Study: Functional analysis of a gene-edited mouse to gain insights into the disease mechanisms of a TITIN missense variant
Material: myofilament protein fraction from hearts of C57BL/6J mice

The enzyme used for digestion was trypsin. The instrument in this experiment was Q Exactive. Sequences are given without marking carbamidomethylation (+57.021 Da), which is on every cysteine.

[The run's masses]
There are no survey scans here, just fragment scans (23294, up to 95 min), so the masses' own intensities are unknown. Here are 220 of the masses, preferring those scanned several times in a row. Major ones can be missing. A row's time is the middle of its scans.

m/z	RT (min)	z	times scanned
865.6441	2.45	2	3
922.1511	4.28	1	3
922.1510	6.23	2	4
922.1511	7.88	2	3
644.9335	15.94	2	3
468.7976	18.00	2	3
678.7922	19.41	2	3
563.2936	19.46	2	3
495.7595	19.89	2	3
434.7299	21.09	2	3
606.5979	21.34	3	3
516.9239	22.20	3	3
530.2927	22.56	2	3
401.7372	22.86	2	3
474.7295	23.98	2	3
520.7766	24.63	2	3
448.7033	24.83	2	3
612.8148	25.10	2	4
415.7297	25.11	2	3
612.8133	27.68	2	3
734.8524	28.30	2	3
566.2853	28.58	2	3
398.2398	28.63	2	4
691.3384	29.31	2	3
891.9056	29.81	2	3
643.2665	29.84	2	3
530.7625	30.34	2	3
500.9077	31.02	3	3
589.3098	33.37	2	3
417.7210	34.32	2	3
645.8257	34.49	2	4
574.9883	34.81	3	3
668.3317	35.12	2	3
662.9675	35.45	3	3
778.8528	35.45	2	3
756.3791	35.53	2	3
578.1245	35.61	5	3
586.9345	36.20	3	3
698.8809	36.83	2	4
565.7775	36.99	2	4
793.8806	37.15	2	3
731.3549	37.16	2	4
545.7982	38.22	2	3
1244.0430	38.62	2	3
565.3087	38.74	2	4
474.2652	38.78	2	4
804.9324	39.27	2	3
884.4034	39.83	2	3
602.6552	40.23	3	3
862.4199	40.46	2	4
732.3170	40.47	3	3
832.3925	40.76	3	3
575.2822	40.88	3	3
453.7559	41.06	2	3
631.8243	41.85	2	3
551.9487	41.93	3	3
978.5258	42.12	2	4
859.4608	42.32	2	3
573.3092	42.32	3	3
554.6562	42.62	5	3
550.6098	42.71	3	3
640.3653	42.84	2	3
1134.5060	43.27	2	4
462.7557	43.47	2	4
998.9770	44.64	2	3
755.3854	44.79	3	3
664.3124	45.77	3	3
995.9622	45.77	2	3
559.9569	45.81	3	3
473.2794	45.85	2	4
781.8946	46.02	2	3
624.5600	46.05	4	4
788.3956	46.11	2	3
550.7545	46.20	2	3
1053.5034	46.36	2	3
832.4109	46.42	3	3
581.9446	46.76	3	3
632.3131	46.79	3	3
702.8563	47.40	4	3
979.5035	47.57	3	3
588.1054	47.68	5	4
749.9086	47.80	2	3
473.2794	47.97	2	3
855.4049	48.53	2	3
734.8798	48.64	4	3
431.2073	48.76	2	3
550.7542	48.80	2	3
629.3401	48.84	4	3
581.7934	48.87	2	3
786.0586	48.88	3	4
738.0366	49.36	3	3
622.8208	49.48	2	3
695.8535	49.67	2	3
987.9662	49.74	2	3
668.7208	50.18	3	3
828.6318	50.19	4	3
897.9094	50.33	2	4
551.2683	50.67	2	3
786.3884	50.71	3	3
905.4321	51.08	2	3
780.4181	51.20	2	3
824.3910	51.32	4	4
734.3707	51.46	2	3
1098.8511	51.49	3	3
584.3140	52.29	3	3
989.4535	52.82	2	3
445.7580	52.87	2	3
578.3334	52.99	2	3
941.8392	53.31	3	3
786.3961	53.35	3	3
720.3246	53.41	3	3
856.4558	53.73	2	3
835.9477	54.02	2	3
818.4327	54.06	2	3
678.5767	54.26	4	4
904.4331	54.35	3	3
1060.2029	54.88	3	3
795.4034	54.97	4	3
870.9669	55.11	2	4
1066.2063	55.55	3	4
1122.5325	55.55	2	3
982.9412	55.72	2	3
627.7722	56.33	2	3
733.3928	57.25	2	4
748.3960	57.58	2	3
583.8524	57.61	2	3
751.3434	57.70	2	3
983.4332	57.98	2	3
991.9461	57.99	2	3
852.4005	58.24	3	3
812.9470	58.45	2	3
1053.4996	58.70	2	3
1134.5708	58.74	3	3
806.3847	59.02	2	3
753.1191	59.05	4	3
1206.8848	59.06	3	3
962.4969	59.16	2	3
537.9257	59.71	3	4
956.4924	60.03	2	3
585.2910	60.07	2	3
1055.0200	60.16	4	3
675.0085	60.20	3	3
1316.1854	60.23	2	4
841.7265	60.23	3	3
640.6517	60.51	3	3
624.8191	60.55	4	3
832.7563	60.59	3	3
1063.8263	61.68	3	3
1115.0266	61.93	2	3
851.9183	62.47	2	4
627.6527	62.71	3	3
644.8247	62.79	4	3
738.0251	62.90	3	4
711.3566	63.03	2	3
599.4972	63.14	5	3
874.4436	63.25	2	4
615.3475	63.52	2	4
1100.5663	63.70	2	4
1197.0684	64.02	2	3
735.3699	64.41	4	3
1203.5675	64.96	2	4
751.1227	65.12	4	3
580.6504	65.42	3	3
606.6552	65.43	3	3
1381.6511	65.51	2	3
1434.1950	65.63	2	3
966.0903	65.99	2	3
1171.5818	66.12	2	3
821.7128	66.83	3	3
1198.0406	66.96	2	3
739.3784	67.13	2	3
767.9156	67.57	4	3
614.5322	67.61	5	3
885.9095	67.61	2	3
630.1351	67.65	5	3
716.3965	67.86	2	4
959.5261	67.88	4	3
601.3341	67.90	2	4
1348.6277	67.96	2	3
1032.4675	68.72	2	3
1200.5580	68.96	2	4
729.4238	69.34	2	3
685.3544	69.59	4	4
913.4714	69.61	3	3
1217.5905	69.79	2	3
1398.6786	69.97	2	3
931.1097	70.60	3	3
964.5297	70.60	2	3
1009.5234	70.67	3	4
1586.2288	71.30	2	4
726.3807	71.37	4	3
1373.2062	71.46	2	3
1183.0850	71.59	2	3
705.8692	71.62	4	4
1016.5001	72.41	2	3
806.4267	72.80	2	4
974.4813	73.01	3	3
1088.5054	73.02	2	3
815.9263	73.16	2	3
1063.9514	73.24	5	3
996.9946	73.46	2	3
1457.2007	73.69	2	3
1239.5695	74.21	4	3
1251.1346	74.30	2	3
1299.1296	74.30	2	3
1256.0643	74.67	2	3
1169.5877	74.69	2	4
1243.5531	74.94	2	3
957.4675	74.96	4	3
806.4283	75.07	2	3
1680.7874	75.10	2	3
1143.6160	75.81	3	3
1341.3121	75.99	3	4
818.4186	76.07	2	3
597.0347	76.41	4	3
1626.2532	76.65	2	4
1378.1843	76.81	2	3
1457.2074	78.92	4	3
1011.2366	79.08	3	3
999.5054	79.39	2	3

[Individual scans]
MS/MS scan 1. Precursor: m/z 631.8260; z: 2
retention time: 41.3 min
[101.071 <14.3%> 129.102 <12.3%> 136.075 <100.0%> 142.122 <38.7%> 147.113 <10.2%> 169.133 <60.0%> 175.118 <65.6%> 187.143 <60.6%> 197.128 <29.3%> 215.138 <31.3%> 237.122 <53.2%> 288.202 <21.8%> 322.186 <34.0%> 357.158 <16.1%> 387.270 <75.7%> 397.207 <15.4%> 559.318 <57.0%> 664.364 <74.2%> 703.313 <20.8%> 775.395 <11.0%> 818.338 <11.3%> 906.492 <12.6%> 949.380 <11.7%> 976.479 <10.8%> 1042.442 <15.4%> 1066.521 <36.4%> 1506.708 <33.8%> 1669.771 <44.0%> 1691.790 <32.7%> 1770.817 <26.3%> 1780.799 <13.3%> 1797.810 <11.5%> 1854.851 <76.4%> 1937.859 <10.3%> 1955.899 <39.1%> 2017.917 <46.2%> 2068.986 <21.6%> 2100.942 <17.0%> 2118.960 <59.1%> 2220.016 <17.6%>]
Peptide matches: {"PVCLEPGISYK": "confident, 99%"}
Matched peaks: [(129.102, "y1-H2O"), (136.075, "imm(Y)"), (147.113, "y1"), (169.133, "a2"), (197.128, "b2"), (357.158, "b3"), (397.207, "y3"), (664.364, "y6"), (775.395, "y7-H2O"), (906.492, "y8"), (1066.521, "y9")]

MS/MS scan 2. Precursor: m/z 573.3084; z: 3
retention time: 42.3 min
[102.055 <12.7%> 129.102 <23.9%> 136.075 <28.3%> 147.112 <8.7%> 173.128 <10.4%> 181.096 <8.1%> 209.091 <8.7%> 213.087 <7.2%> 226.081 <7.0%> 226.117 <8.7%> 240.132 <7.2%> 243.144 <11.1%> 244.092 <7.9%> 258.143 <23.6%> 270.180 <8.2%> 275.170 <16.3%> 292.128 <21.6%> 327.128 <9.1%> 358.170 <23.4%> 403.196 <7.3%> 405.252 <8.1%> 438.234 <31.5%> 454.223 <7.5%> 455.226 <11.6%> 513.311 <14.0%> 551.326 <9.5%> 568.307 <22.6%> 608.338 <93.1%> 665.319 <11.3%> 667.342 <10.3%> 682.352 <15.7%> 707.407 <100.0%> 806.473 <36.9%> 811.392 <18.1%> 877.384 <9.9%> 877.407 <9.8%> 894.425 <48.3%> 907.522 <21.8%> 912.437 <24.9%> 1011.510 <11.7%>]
Peptide matches: {"NKDPLNETVVGLYQK": "confident, 99%"}
Matched peaks: [(102.055, "imm(E)"), (129.102, "y1-H2O"), (136.075, "imm(Y)"), (147.112, "y1"), (213.087, "internal DP"), (226.081, "internal NE-H2O"), (226.117, "b2-NH3"), (243.144, "b2"), (244.092, "internal NE"), (258.143, "y2-NH3"), (270.180, "internal VGL"), (275.170, "y2"), (292.128, "internal YQ"), (358.170, "b3"), (438.234, "y3"), (455.226, "b4"), (568.307, "b5"), (608.338, "y5"), (665.319, "b6-NH3"), (682.352, "b6"), (707.407, "y6"), (806.473, "y7"), (811.392, "b7"), (894.425, "b8-H2O"), (907.522, "y8"), (912.437, "b8"), (1011.510, "b9")]

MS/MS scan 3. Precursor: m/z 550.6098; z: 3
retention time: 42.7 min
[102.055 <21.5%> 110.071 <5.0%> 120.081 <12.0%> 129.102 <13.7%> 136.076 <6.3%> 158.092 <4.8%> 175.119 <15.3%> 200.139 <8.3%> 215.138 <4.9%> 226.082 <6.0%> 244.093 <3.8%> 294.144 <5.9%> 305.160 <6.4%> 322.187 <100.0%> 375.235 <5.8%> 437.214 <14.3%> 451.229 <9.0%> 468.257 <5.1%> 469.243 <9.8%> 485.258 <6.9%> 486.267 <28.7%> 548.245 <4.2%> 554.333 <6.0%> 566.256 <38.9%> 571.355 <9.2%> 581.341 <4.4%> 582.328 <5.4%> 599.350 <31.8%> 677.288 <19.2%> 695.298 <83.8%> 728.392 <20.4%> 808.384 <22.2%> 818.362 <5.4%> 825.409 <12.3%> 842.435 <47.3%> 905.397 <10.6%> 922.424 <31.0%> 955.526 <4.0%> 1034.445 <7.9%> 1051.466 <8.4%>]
Peptide matches: {"KAGTQIENIEEDFR": "confident, 99%"}
Matched peaks: [(102.055, "imm(E)"), (120.081, "b3-H2O 2+"), (158.092, "y1-NH3"), (175.119, "y1"), (200.139, "b2"), (226.082, "internal EN-H2O"), (244.093, "internal EN"), (305.160, "y2-NH3"), (322.187, "y2"), (437.214, "y3"), (468.257, "b5-H2O"), (469.243, "b5-NH3"), (486.267, "b5"), (548.245, "y4-H2O"), (566.256, "y4"), (571.355, "a6"), (581.341, "b6-H2O"), (582.328, "b6-NH3"), (599.350, "b6"), (677.288, "y5-H2O"), (695.298, "y5"), (728.392, "b7"), (808.384, "y6"), (825.409, "b8-NH3"), (842.435, "b8"), (905.397, "y7-NH3"), (922.424, "y7"), (955.526, "b9"), (1034.445, "y8-NH3"), (1051.466, "y8")]

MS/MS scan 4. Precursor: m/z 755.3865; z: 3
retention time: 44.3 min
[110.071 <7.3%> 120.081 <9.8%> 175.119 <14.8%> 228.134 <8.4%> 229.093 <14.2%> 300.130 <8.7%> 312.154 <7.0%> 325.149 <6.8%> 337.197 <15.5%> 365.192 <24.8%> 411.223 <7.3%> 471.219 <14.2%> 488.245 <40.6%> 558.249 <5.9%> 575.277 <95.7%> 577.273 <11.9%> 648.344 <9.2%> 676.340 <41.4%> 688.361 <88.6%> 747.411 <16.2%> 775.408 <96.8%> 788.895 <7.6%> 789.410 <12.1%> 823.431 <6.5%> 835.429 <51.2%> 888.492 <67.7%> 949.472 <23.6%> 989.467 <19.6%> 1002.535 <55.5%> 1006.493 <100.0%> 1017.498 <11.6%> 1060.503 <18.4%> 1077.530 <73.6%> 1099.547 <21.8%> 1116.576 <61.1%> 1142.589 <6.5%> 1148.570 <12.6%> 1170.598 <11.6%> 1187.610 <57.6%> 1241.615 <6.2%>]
Peptide matches: {"VAGHPDVVINNAAGNFISPSER": "confident, 99%"}
Matched peaks: [(110.071, "imm(H)"), (120.081, "imm(F)"), (175.119, "y1"), (228.134, "b3"), (229.093, "internal NN"), (300.130, "internal NNA"), (312.154, "internal PDV"), (337.197, "a4"), (365.192, "b4"), (411.223, "internal PDVV"), (471.219, "y4-NH3"), (488.245, "y4"), (558.249, "y5-NH3"), (575.277, "y5"), (577.273, "b6"), (648.344, "a7"), (676.340, "b7"), (688.361, "y6"), (747.411, "a8"), (775.408, "b8"), (788.895, "b16 2+"), (835.429, "y7"), (888.492, "b9"), (949.472, "y8"), (989.467, "y9-NH3"), (1002.535, "b10"), (1006.493, "y9"), (1060.503, "y10-NH3"), (1077.530, "y10"), (1099.547, "b11-NH3"), (1116.576, "b11"), (1148.570, "y11"), (1170.598, "b12-NH3"), (1187.610, "b12"), (1241.615, "b13-NH3")]

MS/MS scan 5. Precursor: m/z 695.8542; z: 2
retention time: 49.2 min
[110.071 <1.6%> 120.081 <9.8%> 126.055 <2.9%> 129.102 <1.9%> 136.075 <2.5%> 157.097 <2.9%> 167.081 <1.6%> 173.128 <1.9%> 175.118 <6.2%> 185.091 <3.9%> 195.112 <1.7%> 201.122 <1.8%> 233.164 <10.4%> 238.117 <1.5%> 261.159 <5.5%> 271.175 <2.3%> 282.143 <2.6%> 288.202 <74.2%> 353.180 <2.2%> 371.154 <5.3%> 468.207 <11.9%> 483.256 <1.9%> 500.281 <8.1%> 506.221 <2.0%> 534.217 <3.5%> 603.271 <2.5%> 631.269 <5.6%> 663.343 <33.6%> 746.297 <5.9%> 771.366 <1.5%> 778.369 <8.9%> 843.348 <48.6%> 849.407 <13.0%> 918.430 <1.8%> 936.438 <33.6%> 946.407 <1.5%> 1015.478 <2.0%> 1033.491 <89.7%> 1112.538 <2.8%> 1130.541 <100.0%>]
Peptide matches: {"LFPPSADYPDLR": "confident, 99%"}
Matched peaks: [(120.081, "imm(F)"), (136.075, "imm(Y)"), (157.097, "internal PS-CO"), (167.081, "internal PS-H2O"), (175.118, "y1"), (185.091, "internal PS"), (195.112, "internal PP"), (233.164, "a2"), (261.159, "b2"), (271.175, "y2-NH3"), (282.143, "internal PPS"), (288.202, "y2"), (353.180, "internal PPSA"), (371.154, "internal PSAD"), (468.207, "internal PPSAD"), (483.256, "y4-NH3"), (500.281, "y4"), (534.217, "internal PSADY"), (631.269, "internal PPSADY"), (663.343, "y5"), (778.369, "y6"), (849.407, "y7"), (918.430, "y8-H2O"), (936.438, "y8"), (1015.478, "y9-H2O"), (1033.491, "y9"), (1112.538, "y10-H2O"), (1130.541, "y10")]

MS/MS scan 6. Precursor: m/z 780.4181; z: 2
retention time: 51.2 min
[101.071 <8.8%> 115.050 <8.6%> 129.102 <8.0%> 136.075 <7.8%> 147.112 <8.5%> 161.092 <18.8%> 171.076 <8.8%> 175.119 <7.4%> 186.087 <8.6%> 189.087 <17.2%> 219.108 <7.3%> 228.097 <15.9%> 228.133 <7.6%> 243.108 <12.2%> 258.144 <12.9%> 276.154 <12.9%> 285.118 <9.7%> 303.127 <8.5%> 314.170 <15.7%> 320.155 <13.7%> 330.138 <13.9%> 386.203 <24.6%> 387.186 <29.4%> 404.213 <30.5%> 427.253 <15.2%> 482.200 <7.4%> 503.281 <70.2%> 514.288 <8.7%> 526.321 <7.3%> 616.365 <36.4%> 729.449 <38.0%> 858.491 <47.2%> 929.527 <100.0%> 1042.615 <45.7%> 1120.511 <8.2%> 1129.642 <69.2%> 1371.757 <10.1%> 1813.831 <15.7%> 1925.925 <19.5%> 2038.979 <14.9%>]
Peptide matches: {"TSGGQSLAELIVQEK": "confident, 99%"}
Matched peaks: [(101.071, "imm(Q)"), (115.050, "internal GG"), (129.102, "y1-H2O"), (147.112, "y1"), (161.092, "a2"), (171.076, "b2-H2O"), (186.087, "internal GQ"), (189.087, "b2"), (228.097, "b3-H2O"), (228.133, "internal VQ"), (243.108, "internal GGQ"), (258.144, "y2-H2O"), (276.154, "y2"), (285.118, "b4-H2O"), (303.127, "b4"), (314.170, "internal LAE"), (330.138, "internal SGGQ"), (386.203, "y3-H2O"), (387.186, "y3-NH3"), (404.213, "y3"), (427.253, "internal LAEL"), (503.281, "y4"), (616.365, "y5"), (729.449, "y6"), (858.491, "y7"), (929.527, "y8"), (1042.615, "y9"), (1129.642, "y10")]

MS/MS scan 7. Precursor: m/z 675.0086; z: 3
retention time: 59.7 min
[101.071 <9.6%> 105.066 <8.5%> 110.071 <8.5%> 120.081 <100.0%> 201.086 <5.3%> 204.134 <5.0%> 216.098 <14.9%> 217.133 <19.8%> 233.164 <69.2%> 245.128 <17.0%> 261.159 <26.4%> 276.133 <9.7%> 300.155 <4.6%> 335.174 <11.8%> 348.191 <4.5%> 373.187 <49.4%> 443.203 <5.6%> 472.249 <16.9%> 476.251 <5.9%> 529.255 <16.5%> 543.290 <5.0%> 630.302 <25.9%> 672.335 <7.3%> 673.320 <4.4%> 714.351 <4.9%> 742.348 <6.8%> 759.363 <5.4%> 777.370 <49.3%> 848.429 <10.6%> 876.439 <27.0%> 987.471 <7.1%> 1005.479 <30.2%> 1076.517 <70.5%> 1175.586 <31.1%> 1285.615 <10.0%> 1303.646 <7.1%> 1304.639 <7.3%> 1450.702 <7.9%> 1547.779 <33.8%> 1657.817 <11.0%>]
Peptide matches: {"FLSQPFQVAEVFTGHMGK": "confident, 99%"}
Matched peaks: [(101.071, "imm(Q)"), (110.071, "imm(H)"), (120.081, "imm(F)"), (201.086, "internal AE"), (204.134, "y2"), (216.098, "internal SQ"), (217.133, "internal PF-CO"), (233.164, "a2"), (245.128, "internal PF"), (261.159, "b2"), (276.133, "internal FQ"), (300.155, "internal VAE"), (335.174, "y3"), (348.191, "b3"), (373.187, "internal QPF"), (443.203, "internal FTGH"), (476.251, "b4"), (529.255, "y5"), (543.290, "internal PFQVA"), (630.302, "y6"), (672.335, "internal PFQVAE"), (759.363, "y7-H2O"), (777.370, "y7"), (848.429, "b7"), (876.439, "y8"), (987.471, "y9-H2O"), (1005.479, "y9"), (1076.517, "y10"), (1175.586, "y11"), (1303.646, "y12"), (1304.639, "y12 M+1"), (1450.702, "y13"), (1547.779, "y14"), (1657.817, "y15-H2O")]

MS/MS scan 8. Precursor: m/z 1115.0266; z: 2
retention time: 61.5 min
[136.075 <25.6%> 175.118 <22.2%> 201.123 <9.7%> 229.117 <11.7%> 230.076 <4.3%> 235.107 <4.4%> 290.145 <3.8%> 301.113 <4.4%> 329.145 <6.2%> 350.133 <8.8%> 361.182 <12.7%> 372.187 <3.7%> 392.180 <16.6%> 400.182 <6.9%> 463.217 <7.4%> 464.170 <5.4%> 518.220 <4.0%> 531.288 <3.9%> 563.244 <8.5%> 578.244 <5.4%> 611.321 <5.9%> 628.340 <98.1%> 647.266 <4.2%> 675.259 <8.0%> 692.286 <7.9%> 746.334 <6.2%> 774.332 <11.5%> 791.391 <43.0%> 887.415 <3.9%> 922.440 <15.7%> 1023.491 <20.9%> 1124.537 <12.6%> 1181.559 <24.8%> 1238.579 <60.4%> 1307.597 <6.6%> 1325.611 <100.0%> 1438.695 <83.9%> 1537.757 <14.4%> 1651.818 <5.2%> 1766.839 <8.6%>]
Peptide matches: {"DLYAN[Deamidated]NVLSGGTTMYPGIADR": "confident, 98%"}
Matched peaks: [(136.075, "imm(Y)"), (175.118, "y1"), (201.123, "a2"), (229.117, "b2"), (230.076, "internal N[Deamidated]N"), (235.107, "internal YA"), (290.145, "y2"), (301.113, "internal AN[Deamidated]N"), (329.145, "internal N[Deamidated]NV"), (350.133, "internal YAN[Deamidated]"), (361.182, "y3"), (392.180, "b3"), (400.182, "internal AN[Deamidated]NV"), (463.217, "b4"), (531.288, "y5"), (578.244, "b5"), (628.340, "y6"), (675.259, "b6-NH3"), (692.286, "b6"), (774.332, "b7-NH3"), (887.415, "b8-NH3"), (922.440, "y8"), (1023.491, "y9"), (1124.537, "y10"), (1181.559, "y11"), (1238.579, "y12"), (1307.597, "b13"), (1325.611, "y13"), (1438.695, "y14"), (1537.757, "y15"), (1651.818, "y16"), (1766.839, "y17")]

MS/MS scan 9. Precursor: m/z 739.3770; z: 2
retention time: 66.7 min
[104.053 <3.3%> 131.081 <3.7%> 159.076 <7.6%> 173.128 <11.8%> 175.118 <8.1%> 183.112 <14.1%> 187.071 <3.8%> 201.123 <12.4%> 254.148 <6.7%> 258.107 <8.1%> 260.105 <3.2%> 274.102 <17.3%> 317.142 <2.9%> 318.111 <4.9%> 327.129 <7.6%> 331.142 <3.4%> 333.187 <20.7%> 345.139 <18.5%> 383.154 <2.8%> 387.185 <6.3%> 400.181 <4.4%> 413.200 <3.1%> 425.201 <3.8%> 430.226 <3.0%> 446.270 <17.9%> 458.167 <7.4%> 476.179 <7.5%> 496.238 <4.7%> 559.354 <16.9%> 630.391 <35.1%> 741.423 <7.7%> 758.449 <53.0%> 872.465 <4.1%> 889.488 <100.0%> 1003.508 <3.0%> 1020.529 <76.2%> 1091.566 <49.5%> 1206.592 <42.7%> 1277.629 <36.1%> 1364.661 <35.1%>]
Peptide matches: {"ISADAMMQALLGTR": "confident, 99%"}
Matched peaks: [(104.053, "imm(M)"), (131.081, "internal SA-CO"), (159.076, "internal SA"), (173.128, "a2"), (175.118, "y1"), (183.112, "b2-H2O"), (187.071, "internal AD"), (201.123, "b2"), (254.148, "b3-H2O"), (258.107, "internal ADA"), (260.105, "internal MQ"), (274.102, "internal SAD"), (318.111, "internal DAM"), (331.142, "internal MQA"), (333.187, "y3"), (345.139, "internal SADA"), (387.185, "b4"), (446.270, "y4"), (559.354, "y5"), (630.391, "y6"), (741.423, "y7-NH3"), (758.449, "y7"), (872.465, "y8-NH3"), (889.488, "y8"), (1003.508, "y9-NH3"), (1020.529, "y9"), (1091.566, "y10"), (1206.592, "y11"), (1277.629, "y12"), (1364.661, "y13")]

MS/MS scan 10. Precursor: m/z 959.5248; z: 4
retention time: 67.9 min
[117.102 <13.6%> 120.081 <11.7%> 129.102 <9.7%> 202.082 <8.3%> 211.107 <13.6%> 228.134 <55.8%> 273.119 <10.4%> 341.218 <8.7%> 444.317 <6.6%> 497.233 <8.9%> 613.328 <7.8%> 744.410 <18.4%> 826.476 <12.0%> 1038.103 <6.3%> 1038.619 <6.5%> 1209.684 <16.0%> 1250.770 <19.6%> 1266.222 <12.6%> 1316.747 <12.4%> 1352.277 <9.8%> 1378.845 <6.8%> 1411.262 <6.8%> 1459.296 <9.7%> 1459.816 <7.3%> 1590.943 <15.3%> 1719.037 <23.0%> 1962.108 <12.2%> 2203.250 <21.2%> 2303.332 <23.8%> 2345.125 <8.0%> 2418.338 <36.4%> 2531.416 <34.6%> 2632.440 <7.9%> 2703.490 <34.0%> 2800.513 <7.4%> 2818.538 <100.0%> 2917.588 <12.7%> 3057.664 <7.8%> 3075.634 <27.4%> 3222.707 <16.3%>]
Peptide matches: {"VQLSNAFGTVDATLDVEIQDKPDKPTGPIVIEALLK": "confident, 99%"}
Matched peaks: [(120.081, "imm(F)"), (129.102, "y1-H2O"), (202.082, "internal SN"), (211.107, "b2-NH3"), (228.134, "b2"), (273.119, "internal SNA"), (341.218, "b3"), (444.317, "y4"), (613.328, "b6"), (1038.103, "y19 2+"), (1209.684, "y22 2+"), (1250.770, "y12"), (1266.222, "y23 2+"), (1316.747, "y24 2+"), (1352.277, "y25 2+"), (1378.845, "y13"), (1459.296, "y27 2+"), (1590.943, "y15"), (1719.037, "y16"), (1962.108, "y18"), (2303.332, "y21"), (2418.338, "y22"), (2531.416, "y23"), (2632.440, "y24"), (2703.490, "y25"), (2800.513, "y26-H2O"), (2818.538, "y26"), (2917.588, "y27"), (3057.664, "y29-H2O"), (3075.634, "y29"), (3222.707, "y30")]

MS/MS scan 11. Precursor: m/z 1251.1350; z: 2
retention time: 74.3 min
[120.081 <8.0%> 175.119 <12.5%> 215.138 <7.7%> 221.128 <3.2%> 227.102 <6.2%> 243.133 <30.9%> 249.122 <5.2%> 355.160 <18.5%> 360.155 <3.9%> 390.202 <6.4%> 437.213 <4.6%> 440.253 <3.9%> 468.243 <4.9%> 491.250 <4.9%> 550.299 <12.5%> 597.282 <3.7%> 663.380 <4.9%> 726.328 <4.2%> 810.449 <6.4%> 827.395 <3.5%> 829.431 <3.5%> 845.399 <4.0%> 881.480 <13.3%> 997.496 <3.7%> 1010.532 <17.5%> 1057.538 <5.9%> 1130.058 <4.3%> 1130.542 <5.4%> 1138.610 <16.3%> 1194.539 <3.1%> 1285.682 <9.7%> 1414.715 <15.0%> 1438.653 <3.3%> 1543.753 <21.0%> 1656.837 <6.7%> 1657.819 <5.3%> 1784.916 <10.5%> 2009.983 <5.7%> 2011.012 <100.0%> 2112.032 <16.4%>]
Peptide matches: {"IEFTPEQIEEFKEAFLLFDR": "confident, 99%"}
Matched peaks: [(120.081, "imm(F)"), (175.119, "y1"), (215.138, "a2"), (221.128, "internal FT-CO"), (227.102, "internal PE"), (243.133, "b2"), (249.122, "internal FT"), (355.160, "internal PEQ"), (390.202, "b3"), (437.213, "y3"), (468.243, "internal PEQI"), (491.250, "b4"), (550.299, "y4"), (597.282, "internal PEQIE"), (663.380, "y5"), (726.328, "internal PEQIEE"), (810.449, "y6"), (827.395, "b7-H2O"), (845.399, "b7"), (881.480, "y7"), (997.496, "y16-NH3 2+"), (1010.532, "y8"), (1130.058, "y18 2+"), (1138.610, "y9"), (1285.682, "y10"), (1414.715, "y11"), (1543.753, "y12"), (1656.837, "y13"), (1784.916, "y14"), (2011.012, "y16"), (2112.032, "y17")]

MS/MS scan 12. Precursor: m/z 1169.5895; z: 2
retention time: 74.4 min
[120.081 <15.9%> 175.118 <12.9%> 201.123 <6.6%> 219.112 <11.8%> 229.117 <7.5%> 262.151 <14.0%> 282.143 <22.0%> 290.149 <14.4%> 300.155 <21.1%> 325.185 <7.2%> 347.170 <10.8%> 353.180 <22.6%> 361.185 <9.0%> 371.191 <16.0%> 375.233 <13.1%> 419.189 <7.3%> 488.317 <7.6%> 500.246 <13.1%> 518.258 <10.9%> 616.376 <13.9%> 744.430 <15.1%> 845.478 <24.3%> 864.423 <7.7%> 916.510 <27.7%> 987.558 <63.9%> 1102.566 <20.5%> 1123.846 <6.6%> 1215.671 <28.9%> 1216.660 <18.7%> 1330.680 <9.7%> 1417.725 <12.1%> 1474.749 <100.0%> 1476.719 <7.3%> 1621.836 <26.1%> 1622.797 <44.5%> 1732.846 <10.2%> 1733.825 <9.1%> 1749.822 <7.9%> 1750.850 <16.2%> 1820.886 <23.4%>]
Peptide matches: {"EVAAFAQFGSDLDAATQQLLSR": "confident, 99%"}
Matched peaks: [(120.081, "imm(F)"), (175.118, "y1"), (201.123, "a2"), (219.112, "internal AF"), (229.117, "b2"), (262.151, "y2"), (282.143, "b3-H2O"), (290.149, "internal AAF"), (300.155, "b3"), (347.170, "internal FAQ"), (353.180, "b4-H2O"), (361.185, "internal AAFA"), (371.191, "b4"), (375.233, "y3"), (488.317, "y4"), (500.246, "b5-H2O"), (518.258, "b5"), (616.376, "y5"), (744.430, "y6"), (845.478, "y7"), (864.423, "b8"), (916.510, "y8"), (987.558, "y9"), (1102.566, "y10"), (1215.671, "y11"), (1330.680, "y12"), (1417.725, "y13"), (1474.749, "y14"), (1621.836, "y15"), (1732.846, "y16-NH3"), (1820.886, "y17")]

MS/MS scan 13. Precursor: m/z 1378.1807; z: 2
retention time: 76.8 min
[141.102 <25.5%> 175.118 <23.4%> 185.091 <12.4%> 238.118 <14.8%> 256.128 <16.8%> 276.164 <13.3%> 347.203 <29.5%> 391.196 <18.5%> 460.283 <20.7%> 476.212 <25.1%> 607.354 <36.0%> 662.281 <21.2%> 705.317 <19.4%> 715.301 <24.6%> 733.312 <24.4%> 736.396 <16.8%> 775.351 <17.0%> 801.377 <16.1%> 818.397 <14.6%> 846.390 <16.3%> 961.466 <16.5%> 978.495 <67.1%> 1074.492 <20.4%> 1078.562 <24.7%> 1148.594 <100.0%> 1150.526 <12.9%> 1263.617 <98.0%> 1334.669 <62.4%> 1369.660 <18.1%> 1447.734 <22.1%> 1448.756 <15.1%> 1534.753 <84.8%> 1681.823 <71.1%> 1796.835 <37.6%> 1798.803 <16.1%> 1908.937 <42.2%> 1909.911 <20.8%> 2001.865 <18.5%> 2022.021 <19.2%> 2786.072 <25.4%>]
Peptide matches: {"APSYGAGELLDFSLADAVNQEFLATR": "confident, 99%"}
Matched peaks: [(141.102, "a2"), (175.118, "y1"), (185.091, "internal PS"), (238.118, "b3-H2O"), (256.128, "b3"), (276.164, "y2"), (347.203, "y3"), (460.283, "y4"), (476.212, "b5"), (607.354, "y5"), (705.317, "a8"), (715.301, "b8-H2O"), (733.312, "b8"), (736.396, "y6"), (818.397, "a9"), (846.390, "b9"), (961.466, "y8-NH3"), (978.495, "y8"), (1074.492, "b11"), (1148.594, "y10"), (1263.617, "y11"), (1334.669, "y12"), (1369.660, "parent-NH3 2+"), (1447.734, "y13"), (1534.753, "y14"), (1681.823, "y15")]

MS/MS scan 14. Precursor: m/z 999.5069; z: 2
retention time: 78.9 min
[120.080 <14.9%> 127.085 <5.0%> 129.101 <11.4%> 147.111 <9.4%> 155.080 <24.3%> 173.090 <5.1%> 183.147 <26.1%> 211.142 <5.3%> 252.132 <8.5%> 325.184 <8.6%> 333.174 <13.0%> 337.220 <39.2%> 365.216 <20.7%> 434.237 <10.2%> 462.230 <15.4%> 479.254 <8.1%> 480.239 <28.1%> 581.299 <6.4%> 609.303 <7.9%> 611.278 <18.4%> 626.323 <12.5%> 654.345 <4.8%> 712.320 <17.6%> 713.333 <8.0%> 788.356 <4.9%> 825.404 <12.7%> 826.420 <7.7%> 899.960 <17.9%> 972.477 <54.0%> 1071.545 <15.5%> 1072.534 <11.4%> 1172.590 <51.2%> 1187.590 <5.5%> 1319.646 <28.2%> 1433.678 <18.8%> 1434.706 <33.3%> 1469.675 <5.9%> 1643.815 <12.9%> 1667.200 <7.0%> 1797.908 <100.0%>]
Peptide matches: {"EAPGPINFTVFLTMFGEK": "confident, 99%"}
Matched peaks: [(120.080, "imm(F)"), (127.085, "internal PG-CO"), (129.101, "y1-H2O"), (147.111, "y1"), (155.080, "internal PG"), (173.090, "a2"), (183.147, "internal PI-CO"), (211.142, "internal PI"), (252.132, "internal PGP"), (325.184, "internal PIN"), (333.174, "y3"), (365.216, "internal PGPI"), (462.230, "y4-H2O"), (479.254, "internal PGPIN"), (480.239, "y4"), (611.278, "y5"), (626.323, "internal PGPINF"), (712.320, "y6"), (825.404, "y7"), (972.477, "y8"), (1071.545, "y9"), (1172.590, "y10"), (1319.646, "y11"), (1433.678, "y12"), (1643.815, "y14"), (1797.908, "y16")]

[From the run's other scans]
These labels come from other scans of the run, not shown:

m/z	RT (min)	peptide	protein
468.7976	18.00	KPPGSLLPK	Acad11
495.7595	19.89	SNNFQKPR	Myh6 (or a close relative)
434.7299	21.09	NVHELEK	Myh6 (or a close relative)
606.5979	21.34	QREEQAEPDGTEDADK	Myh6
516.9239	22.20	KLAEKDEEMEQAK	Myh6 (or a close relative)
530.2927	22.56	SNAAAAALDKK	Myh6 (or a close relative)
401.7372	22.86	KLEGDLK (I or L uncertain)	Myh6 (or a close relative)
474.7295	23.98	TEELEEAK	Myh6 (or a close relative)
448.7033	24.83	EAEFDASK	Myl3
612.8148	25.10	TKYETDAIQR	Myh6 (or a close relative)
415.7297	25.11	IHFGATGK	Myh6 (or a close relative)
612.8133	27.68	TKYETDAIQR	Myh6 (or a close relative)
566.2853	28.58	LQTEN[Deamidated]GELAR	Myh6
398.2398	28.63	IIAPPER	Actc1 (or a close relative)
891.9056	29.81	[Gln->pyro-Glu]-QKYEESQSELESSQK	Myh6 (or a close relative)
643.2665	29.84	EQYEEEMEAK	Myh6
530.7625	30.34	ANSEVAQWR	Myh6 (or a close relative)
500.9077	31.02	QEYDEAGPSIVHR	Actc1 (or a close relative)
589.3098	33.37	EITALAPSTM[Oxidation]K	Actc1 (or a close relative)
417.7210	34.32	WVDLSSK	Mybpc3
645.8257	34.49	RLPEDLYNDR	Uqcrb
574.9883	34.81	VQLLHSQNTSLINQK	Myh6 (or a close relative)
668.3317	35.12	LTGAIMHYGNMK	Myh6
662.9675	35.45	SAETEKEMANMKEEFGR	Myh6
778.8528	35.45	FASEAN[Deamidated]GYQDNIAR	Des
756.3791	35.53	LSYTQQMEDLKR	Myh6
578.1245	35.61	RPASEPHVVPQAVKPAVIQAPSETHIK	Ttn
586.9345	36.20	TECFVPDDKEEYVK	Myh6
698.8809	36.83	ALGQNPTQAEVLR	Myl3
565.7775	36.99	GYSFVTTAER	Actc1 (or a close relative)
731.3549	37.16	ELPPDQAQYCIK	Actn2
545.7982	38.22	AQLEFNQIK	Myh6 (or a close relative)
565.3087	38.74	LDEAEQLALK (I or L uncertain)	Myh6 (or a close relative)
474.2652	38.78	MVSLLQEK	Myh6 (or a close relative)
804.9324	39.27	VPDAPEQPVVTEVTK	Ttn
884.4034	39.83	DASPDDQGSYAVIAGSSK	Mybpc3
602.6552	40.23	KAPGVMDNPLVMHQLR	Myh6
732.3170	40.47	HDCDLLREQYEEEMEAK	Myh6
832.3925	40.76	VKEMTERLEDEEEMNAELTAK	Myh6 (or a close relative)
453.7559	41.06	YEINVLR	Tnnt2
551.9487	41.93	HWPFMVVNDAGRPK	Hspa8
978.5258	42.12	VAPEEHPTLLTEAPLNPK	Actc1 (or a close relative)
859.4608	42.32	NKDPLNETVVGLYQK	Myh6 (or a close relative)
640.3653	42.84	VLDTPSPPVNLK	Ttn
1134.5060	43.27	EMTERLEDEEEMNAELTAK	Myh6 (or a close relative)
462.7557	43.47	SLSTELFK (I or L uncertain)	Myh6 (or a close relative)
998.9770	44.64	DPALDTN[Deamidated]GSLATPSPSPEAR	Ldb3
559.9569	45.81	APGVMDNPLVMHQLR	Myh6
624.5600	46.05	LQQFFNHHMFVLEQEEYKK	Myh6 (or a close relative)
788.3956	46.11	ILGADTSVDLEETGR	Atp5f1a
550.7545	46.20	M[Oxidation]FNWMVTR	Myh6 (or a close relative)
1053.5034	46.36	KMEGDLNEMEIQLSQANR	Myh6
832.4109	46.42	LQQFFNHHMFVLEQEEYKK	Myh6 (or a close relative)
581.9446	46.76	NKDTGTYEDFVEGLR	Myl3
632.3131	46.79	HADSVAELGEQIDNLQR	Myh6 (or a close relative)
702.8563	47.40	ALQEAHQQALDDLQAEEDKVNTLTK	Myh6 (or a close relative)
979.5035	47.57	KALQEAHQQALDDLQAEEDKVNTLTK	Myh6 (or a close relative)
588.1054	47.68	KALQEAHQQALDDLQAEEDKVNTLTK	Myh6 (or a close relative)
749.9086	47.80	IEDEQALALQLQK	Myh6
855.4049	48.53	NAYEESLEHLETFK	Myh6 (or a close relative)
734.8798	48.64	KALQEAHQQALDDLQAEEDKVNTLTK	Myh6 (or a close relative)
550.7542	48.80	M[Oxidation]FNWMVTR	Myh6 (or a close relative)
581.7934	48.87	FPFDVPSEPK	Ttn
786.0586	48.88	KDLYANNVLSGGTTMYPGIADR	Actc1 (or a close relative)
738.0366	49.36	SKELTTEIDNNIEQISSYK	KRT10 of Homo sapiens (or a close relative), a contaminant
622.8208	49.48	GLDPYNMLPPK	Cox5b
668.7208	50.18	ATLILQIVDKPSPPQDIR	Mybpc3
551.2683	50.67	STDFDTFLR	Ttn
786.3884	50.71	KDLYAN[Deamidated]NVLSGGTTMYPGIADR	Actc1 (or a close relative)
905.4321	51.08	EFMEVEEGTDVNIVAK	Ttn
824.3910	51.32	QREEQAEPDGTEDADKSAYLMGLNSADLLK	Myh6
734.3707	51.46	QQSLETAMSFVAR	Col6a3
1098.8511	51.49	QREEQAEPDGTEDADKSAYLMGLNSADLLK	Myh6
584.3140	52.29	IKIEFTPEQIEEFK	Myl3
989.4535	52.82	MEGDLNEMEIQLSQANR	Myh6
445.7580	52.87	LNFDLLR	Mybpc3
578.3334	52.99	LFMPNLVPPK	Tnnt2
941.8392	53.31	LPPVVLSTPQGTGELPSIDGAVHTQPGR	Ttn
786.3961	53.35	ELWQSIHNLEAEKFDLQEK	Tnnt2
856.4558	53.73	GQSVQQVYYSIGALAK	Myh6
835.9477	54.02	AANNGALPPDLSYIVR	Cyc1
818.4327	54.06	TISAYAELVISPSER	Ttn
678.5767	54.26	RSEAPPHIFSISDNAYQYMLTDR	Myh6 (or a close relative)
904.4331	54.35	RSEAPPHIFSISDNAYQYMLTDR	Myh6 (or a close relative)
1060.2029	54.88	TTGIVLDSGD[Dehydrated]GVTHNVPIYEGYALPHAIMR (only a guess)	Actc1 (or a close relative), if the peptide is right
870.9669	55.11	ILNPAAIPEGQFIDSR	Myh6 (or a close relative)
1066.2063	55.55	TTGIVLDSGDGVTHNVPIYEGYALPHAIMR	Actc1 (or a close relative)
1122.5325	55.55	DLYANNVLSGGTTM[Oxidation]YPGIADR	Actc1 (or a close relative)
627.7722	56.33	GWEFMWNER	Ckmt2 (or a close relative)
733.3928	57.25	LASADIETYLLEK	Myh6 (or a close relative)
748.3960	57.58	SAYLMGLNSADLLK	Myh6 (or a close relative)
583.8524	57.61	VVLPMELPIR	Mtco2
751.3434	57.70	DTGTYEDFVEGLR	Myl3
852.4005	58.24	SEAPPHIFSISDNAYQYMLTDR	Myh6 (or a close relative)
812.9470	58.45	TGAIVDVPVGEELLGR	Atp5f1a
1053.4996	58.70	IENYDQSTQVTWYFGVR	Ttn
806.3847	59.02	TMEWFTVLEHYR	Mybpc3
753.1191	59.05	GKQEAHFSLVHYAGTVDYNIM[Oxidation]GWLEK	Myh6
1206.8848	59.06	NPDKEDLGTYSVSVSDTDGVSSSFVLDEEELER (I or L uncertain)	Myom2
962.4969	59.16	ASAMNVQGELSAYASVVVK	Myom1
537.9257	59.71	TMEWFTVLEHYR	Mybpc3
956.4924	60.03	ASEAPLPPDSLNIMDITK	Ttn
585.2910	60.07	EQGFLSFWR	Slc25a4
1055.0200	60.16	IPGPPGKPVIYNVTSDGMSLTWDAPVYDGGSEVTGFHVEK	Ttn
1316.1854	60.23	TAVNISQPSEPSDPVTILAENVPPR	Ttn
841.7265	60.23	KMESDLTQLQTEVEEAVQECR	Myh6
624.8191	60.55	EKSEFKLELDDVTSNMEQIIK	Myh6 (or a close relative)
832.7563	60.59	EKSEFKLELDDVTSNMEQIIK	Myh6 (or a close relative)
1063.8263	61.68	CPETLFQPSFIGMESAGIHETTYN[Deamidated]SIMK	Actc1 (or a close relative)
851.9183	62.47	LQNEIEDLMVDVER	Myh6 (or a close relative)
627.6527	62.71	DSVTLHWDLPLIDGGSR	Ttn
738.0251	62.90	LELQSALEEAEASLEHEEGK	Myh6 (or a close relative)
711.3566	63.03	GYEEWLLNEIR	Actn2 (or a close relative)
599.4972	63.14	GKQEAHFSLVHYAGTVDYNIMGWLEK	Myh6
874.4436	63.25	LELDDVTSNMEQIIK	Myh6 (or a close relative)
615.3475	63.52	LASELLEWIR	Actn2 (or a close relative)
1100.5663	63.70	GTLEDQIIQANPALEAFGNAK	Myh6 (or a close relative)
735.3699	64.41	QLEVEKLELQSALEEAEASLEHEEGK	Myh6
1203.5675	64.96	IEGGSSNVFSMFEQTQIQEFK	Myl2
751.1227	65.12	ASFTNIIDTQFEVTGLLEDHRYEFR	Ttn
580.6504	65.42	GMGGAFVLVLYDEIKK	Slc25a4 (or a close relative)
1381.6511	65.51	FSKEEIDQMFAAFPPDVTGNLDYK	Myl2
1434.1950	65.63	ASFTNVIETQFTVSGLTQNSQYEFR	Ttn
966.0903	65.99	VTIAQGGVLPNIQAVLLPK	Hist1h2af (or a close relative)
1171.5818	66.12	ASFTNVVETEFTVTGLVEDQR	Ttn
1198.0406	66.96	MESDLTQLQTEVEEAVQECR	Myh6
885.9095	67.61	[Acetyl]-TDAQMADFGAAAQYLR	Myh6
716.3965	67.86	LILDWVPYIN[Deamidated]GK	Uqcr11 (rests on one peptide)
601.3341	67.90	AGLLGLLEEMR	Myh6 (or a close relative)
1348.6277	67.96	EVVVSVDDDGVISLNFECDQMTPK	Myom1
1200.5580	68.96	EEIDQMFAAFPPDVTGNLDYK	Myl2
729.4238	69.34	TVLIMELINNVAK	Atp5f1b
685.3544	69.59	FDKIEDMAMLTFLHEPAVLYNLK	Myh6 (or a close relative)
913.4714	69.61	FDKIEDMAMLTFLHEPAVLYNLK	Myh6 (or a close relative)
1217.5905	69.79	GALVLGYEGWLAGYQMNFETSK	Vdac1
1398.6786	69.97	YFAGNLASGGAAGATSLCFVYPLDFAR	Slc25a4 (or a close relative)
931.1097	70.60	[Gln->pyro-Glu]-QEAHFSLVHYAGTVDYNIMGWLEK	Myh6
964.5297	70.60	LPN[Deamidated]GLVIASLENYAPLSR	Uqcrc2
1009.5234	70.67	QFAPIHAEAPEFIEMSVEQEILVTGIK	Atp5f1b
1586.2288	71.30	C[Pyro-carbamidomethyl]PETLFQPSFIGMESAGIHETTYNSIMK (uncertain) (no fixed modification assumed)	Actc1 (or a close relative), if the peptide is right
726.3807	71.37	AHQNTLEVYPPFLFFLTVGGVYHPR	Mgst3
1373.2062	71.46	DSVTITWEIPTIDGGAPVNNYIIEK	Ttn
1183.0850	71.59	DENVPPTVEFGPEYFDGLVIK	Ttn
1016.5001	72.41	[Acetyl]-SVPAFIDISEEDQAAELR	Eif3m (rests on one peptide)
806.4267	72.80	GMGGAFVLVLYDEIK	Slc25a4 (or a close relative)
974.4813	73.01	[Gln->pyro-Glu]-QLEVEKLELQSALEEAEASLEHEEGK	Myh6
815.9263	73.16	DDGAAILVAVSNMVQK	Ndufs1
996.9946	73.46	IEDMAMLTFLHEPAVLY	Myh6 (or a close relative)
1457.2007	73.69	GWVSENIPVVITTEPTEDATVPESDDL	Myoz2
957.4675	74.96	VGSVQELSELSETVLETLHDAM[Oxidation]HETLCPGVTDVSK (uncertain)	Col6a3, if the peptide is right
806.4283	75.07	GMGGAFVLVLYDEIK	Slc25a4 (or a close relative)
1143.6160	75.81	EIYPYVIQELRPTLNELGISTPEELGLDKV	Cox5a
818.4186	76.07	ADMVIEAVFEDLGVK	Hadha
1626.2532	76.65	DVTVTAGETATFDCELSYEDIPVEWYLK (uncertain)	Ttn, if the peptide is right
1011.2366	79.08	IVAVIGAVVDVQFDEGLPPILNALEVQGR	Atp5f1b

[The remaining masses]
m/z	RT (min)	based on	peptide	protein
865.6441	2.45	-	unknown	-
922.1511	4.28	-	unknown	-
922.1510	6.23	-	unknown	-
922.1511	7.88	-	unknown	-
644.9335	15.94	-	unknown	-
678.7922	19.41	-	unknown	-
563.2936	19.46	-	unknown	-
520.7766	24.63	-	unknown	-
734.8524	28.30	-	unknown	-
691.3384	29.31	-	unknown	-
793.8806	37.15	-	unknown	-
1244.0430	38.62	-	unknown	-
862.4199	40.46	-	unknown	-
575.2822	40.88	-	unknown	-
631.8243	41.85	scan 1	PVCLEPGISYK	Lamb2
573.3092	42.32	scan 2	NKDPLNETVVGLYQK	Myh6 (or a close relative)
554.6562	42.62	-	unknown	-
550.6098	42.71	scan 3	KAGTQIENIEEDFR	Actn2 (or a close relative)
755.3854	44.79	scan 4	VAGHPDVVINNAAGNFISPSER	Decr1
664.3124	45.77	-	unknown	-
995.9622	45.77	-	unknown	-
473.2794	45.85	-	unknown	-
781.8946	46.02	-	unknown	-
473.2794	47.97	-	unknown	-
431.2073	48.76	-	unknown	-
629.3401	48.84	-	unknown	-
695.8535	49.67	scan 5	LFPPSADYPDLR	Ckmt2
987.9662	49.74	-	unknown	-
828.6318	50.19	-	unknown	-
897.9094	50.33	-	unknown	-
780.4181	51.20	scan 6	TSGGQSLAELIVQEK	Mybpc3
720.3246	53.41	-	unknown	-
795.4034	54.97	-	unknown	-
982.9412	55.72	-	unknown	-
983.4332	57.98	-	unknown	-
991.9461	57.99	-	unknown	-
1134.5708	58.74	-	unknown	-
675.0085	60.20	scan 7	FLSQPFQVAEVFTGHMGK	Atp5f1b
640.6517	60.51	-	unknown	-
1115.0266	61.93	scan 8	DLYAN[Deamidated]NVLSGGTTMYPGIADR	Actc1 (or a close relative)
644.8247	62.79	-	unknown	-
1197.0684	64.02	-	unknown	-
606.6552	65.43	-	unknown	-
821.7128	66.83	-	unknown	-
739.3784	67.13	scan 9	ISADAMMQALLGTR	Tnni3
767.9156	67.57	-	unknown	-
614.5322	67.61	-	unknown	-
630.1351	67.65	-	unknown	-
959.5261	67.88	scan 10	VQLSNAFGTVDATLDVEIQDKPDKPTGPIVIEALLK	Ttn
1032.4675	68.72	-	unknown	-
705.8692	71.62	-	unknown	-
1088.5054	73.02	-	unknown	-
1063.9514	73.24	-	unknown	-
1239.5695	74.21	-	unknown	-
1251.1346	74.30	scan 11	IEFTPEQIEEFKEAFLLFDR	Myl3
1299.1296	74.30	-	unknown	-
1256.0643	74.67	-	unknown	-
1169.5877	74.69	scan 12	EVAAFAQFGSDLDAATQQLLSR	Atp5f1a
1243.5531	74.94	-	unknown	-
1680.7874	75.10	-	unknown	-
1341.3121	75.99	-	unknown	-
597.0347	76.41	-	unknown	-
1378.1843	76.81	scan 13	APSYGAGELLDFSLADAVNQEFLATR	Des
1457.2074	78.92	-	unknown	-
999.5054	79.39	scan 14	EAPGPINFTVFLTMFGEK	Myl2 (or a close relative)

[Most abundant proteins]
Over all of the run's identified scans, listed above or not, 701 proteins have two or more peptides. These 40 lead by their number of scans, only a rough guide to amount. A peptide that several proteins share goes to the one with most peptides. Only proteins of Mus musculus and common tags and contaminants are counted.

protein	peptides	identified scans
Titin (Ttn, A2ASS6)	1749	2579
Myosin-6 (Myh6, Q02566)	308	1608
Actin, alpha cardiac muscle 1 (Actc1, P68033)	61	413
Myosin-binding protein C, cardiac-type (Mybpc3, O70468)	102	244
Myosin light chain 3 (Myl3, P09542)	45	218
Myomesin-1 (Myom1, Q62234)	126	193
Ryanodine receptor 2 (Ryr2, E9Q401)	162	183
Plectin (Plec, Q9QXS1)	162	176
Alpha-actinin-2 (Actn2, Q9JI91)	80	165
Obscurin (Obscn, A2AAJ9)	154	162
Myomesin 2 (Myom2, Q14BI5)	101	151
Desmoplakin (Dsp, E9Q557)	130	141
Basement membrane-specific heparan sulfate proteoglycan core protein (Hspg2, E9PZ16)	100	124
Collagen alpha-3(VI) chain (Col6a3, E9PWQ3)	94	117
Spectrin alpha chain, non-erythrocytic 1 (Sptan1, P16546)	105	115
Laminin subunit alpha-2 (Lama2, Q60675)	89	111
ATP synthase F(1) complex catalytic subunit beta, mitochondrial (Atp5f1b, P56480)	36	109
Troponin T, cardiac muscle (Tnnt2, P50752)	40	108
Myosin regulatory light chain 2, ventricular/cardiac muscle isoform (Myl2, P51667)	33	102
ADP/ATP translocase 1 (Slc25a4, P48962)	30	102
Spectrin beta chain, non-erythrocytic 1 (Sptbn1, Q62261)	92	99
Filamin-C (Flnc, Q8VHX6)	80	88
Tropomyosin alpha-1 chain (Tpm1, P58771)	47	87
Trifunctional enzyme subunit alpha, mitochondrial (Hadha, Q8BMS1)	40	81
Trifunctional enzyme subunit beta, mitochondrial (Hadhb, Q99JY0)	35	73
ATP synthase F(1) complex subunit alpha, mitochondrial (Atp5f1a, Q03265)	35	71
Collagen alpha-1(III) chain (Col3a1, P08121)	44	66
NAD(P) transhydrogenase, mitochondrial (Nnt, Q61941)	48	65
Nebulette (Nebl, B7ZCI2)	51	64
Sarcoplasmic/endoplasmic reticulum calcium ATPase 2 (Atp2a2, O55143)	46	64
Dystrophin (Dmd, P11531)	60	60
Desmin (Des, P31001)	37	59
Myosin-7 (Myh7, Q91Z83)	42	58
Creatine kinase S-type, mitochondrial (Ckmt2, Q6P8J7)	23	54
LIM domain-binding protein 3 (Ldb3, Q9JKS4)	35	53
Nascent polypeptide-associated complex subunit alpha, muscle-specific form (Naca, P70670)	51	52
Heat shock cognate 71 kDa protein (Hspa8, P63017)	34	52
Laminin subunit gamma-1 (Lamc1, P02468)	40	51
Collagen alpha-1(I) chain (Col1a1, P11087)	29	49
NADH-ubiquinone oxidoreductase 75 kDa subunit, mitochondrial (Ndufs1, Q91VD9)	38	47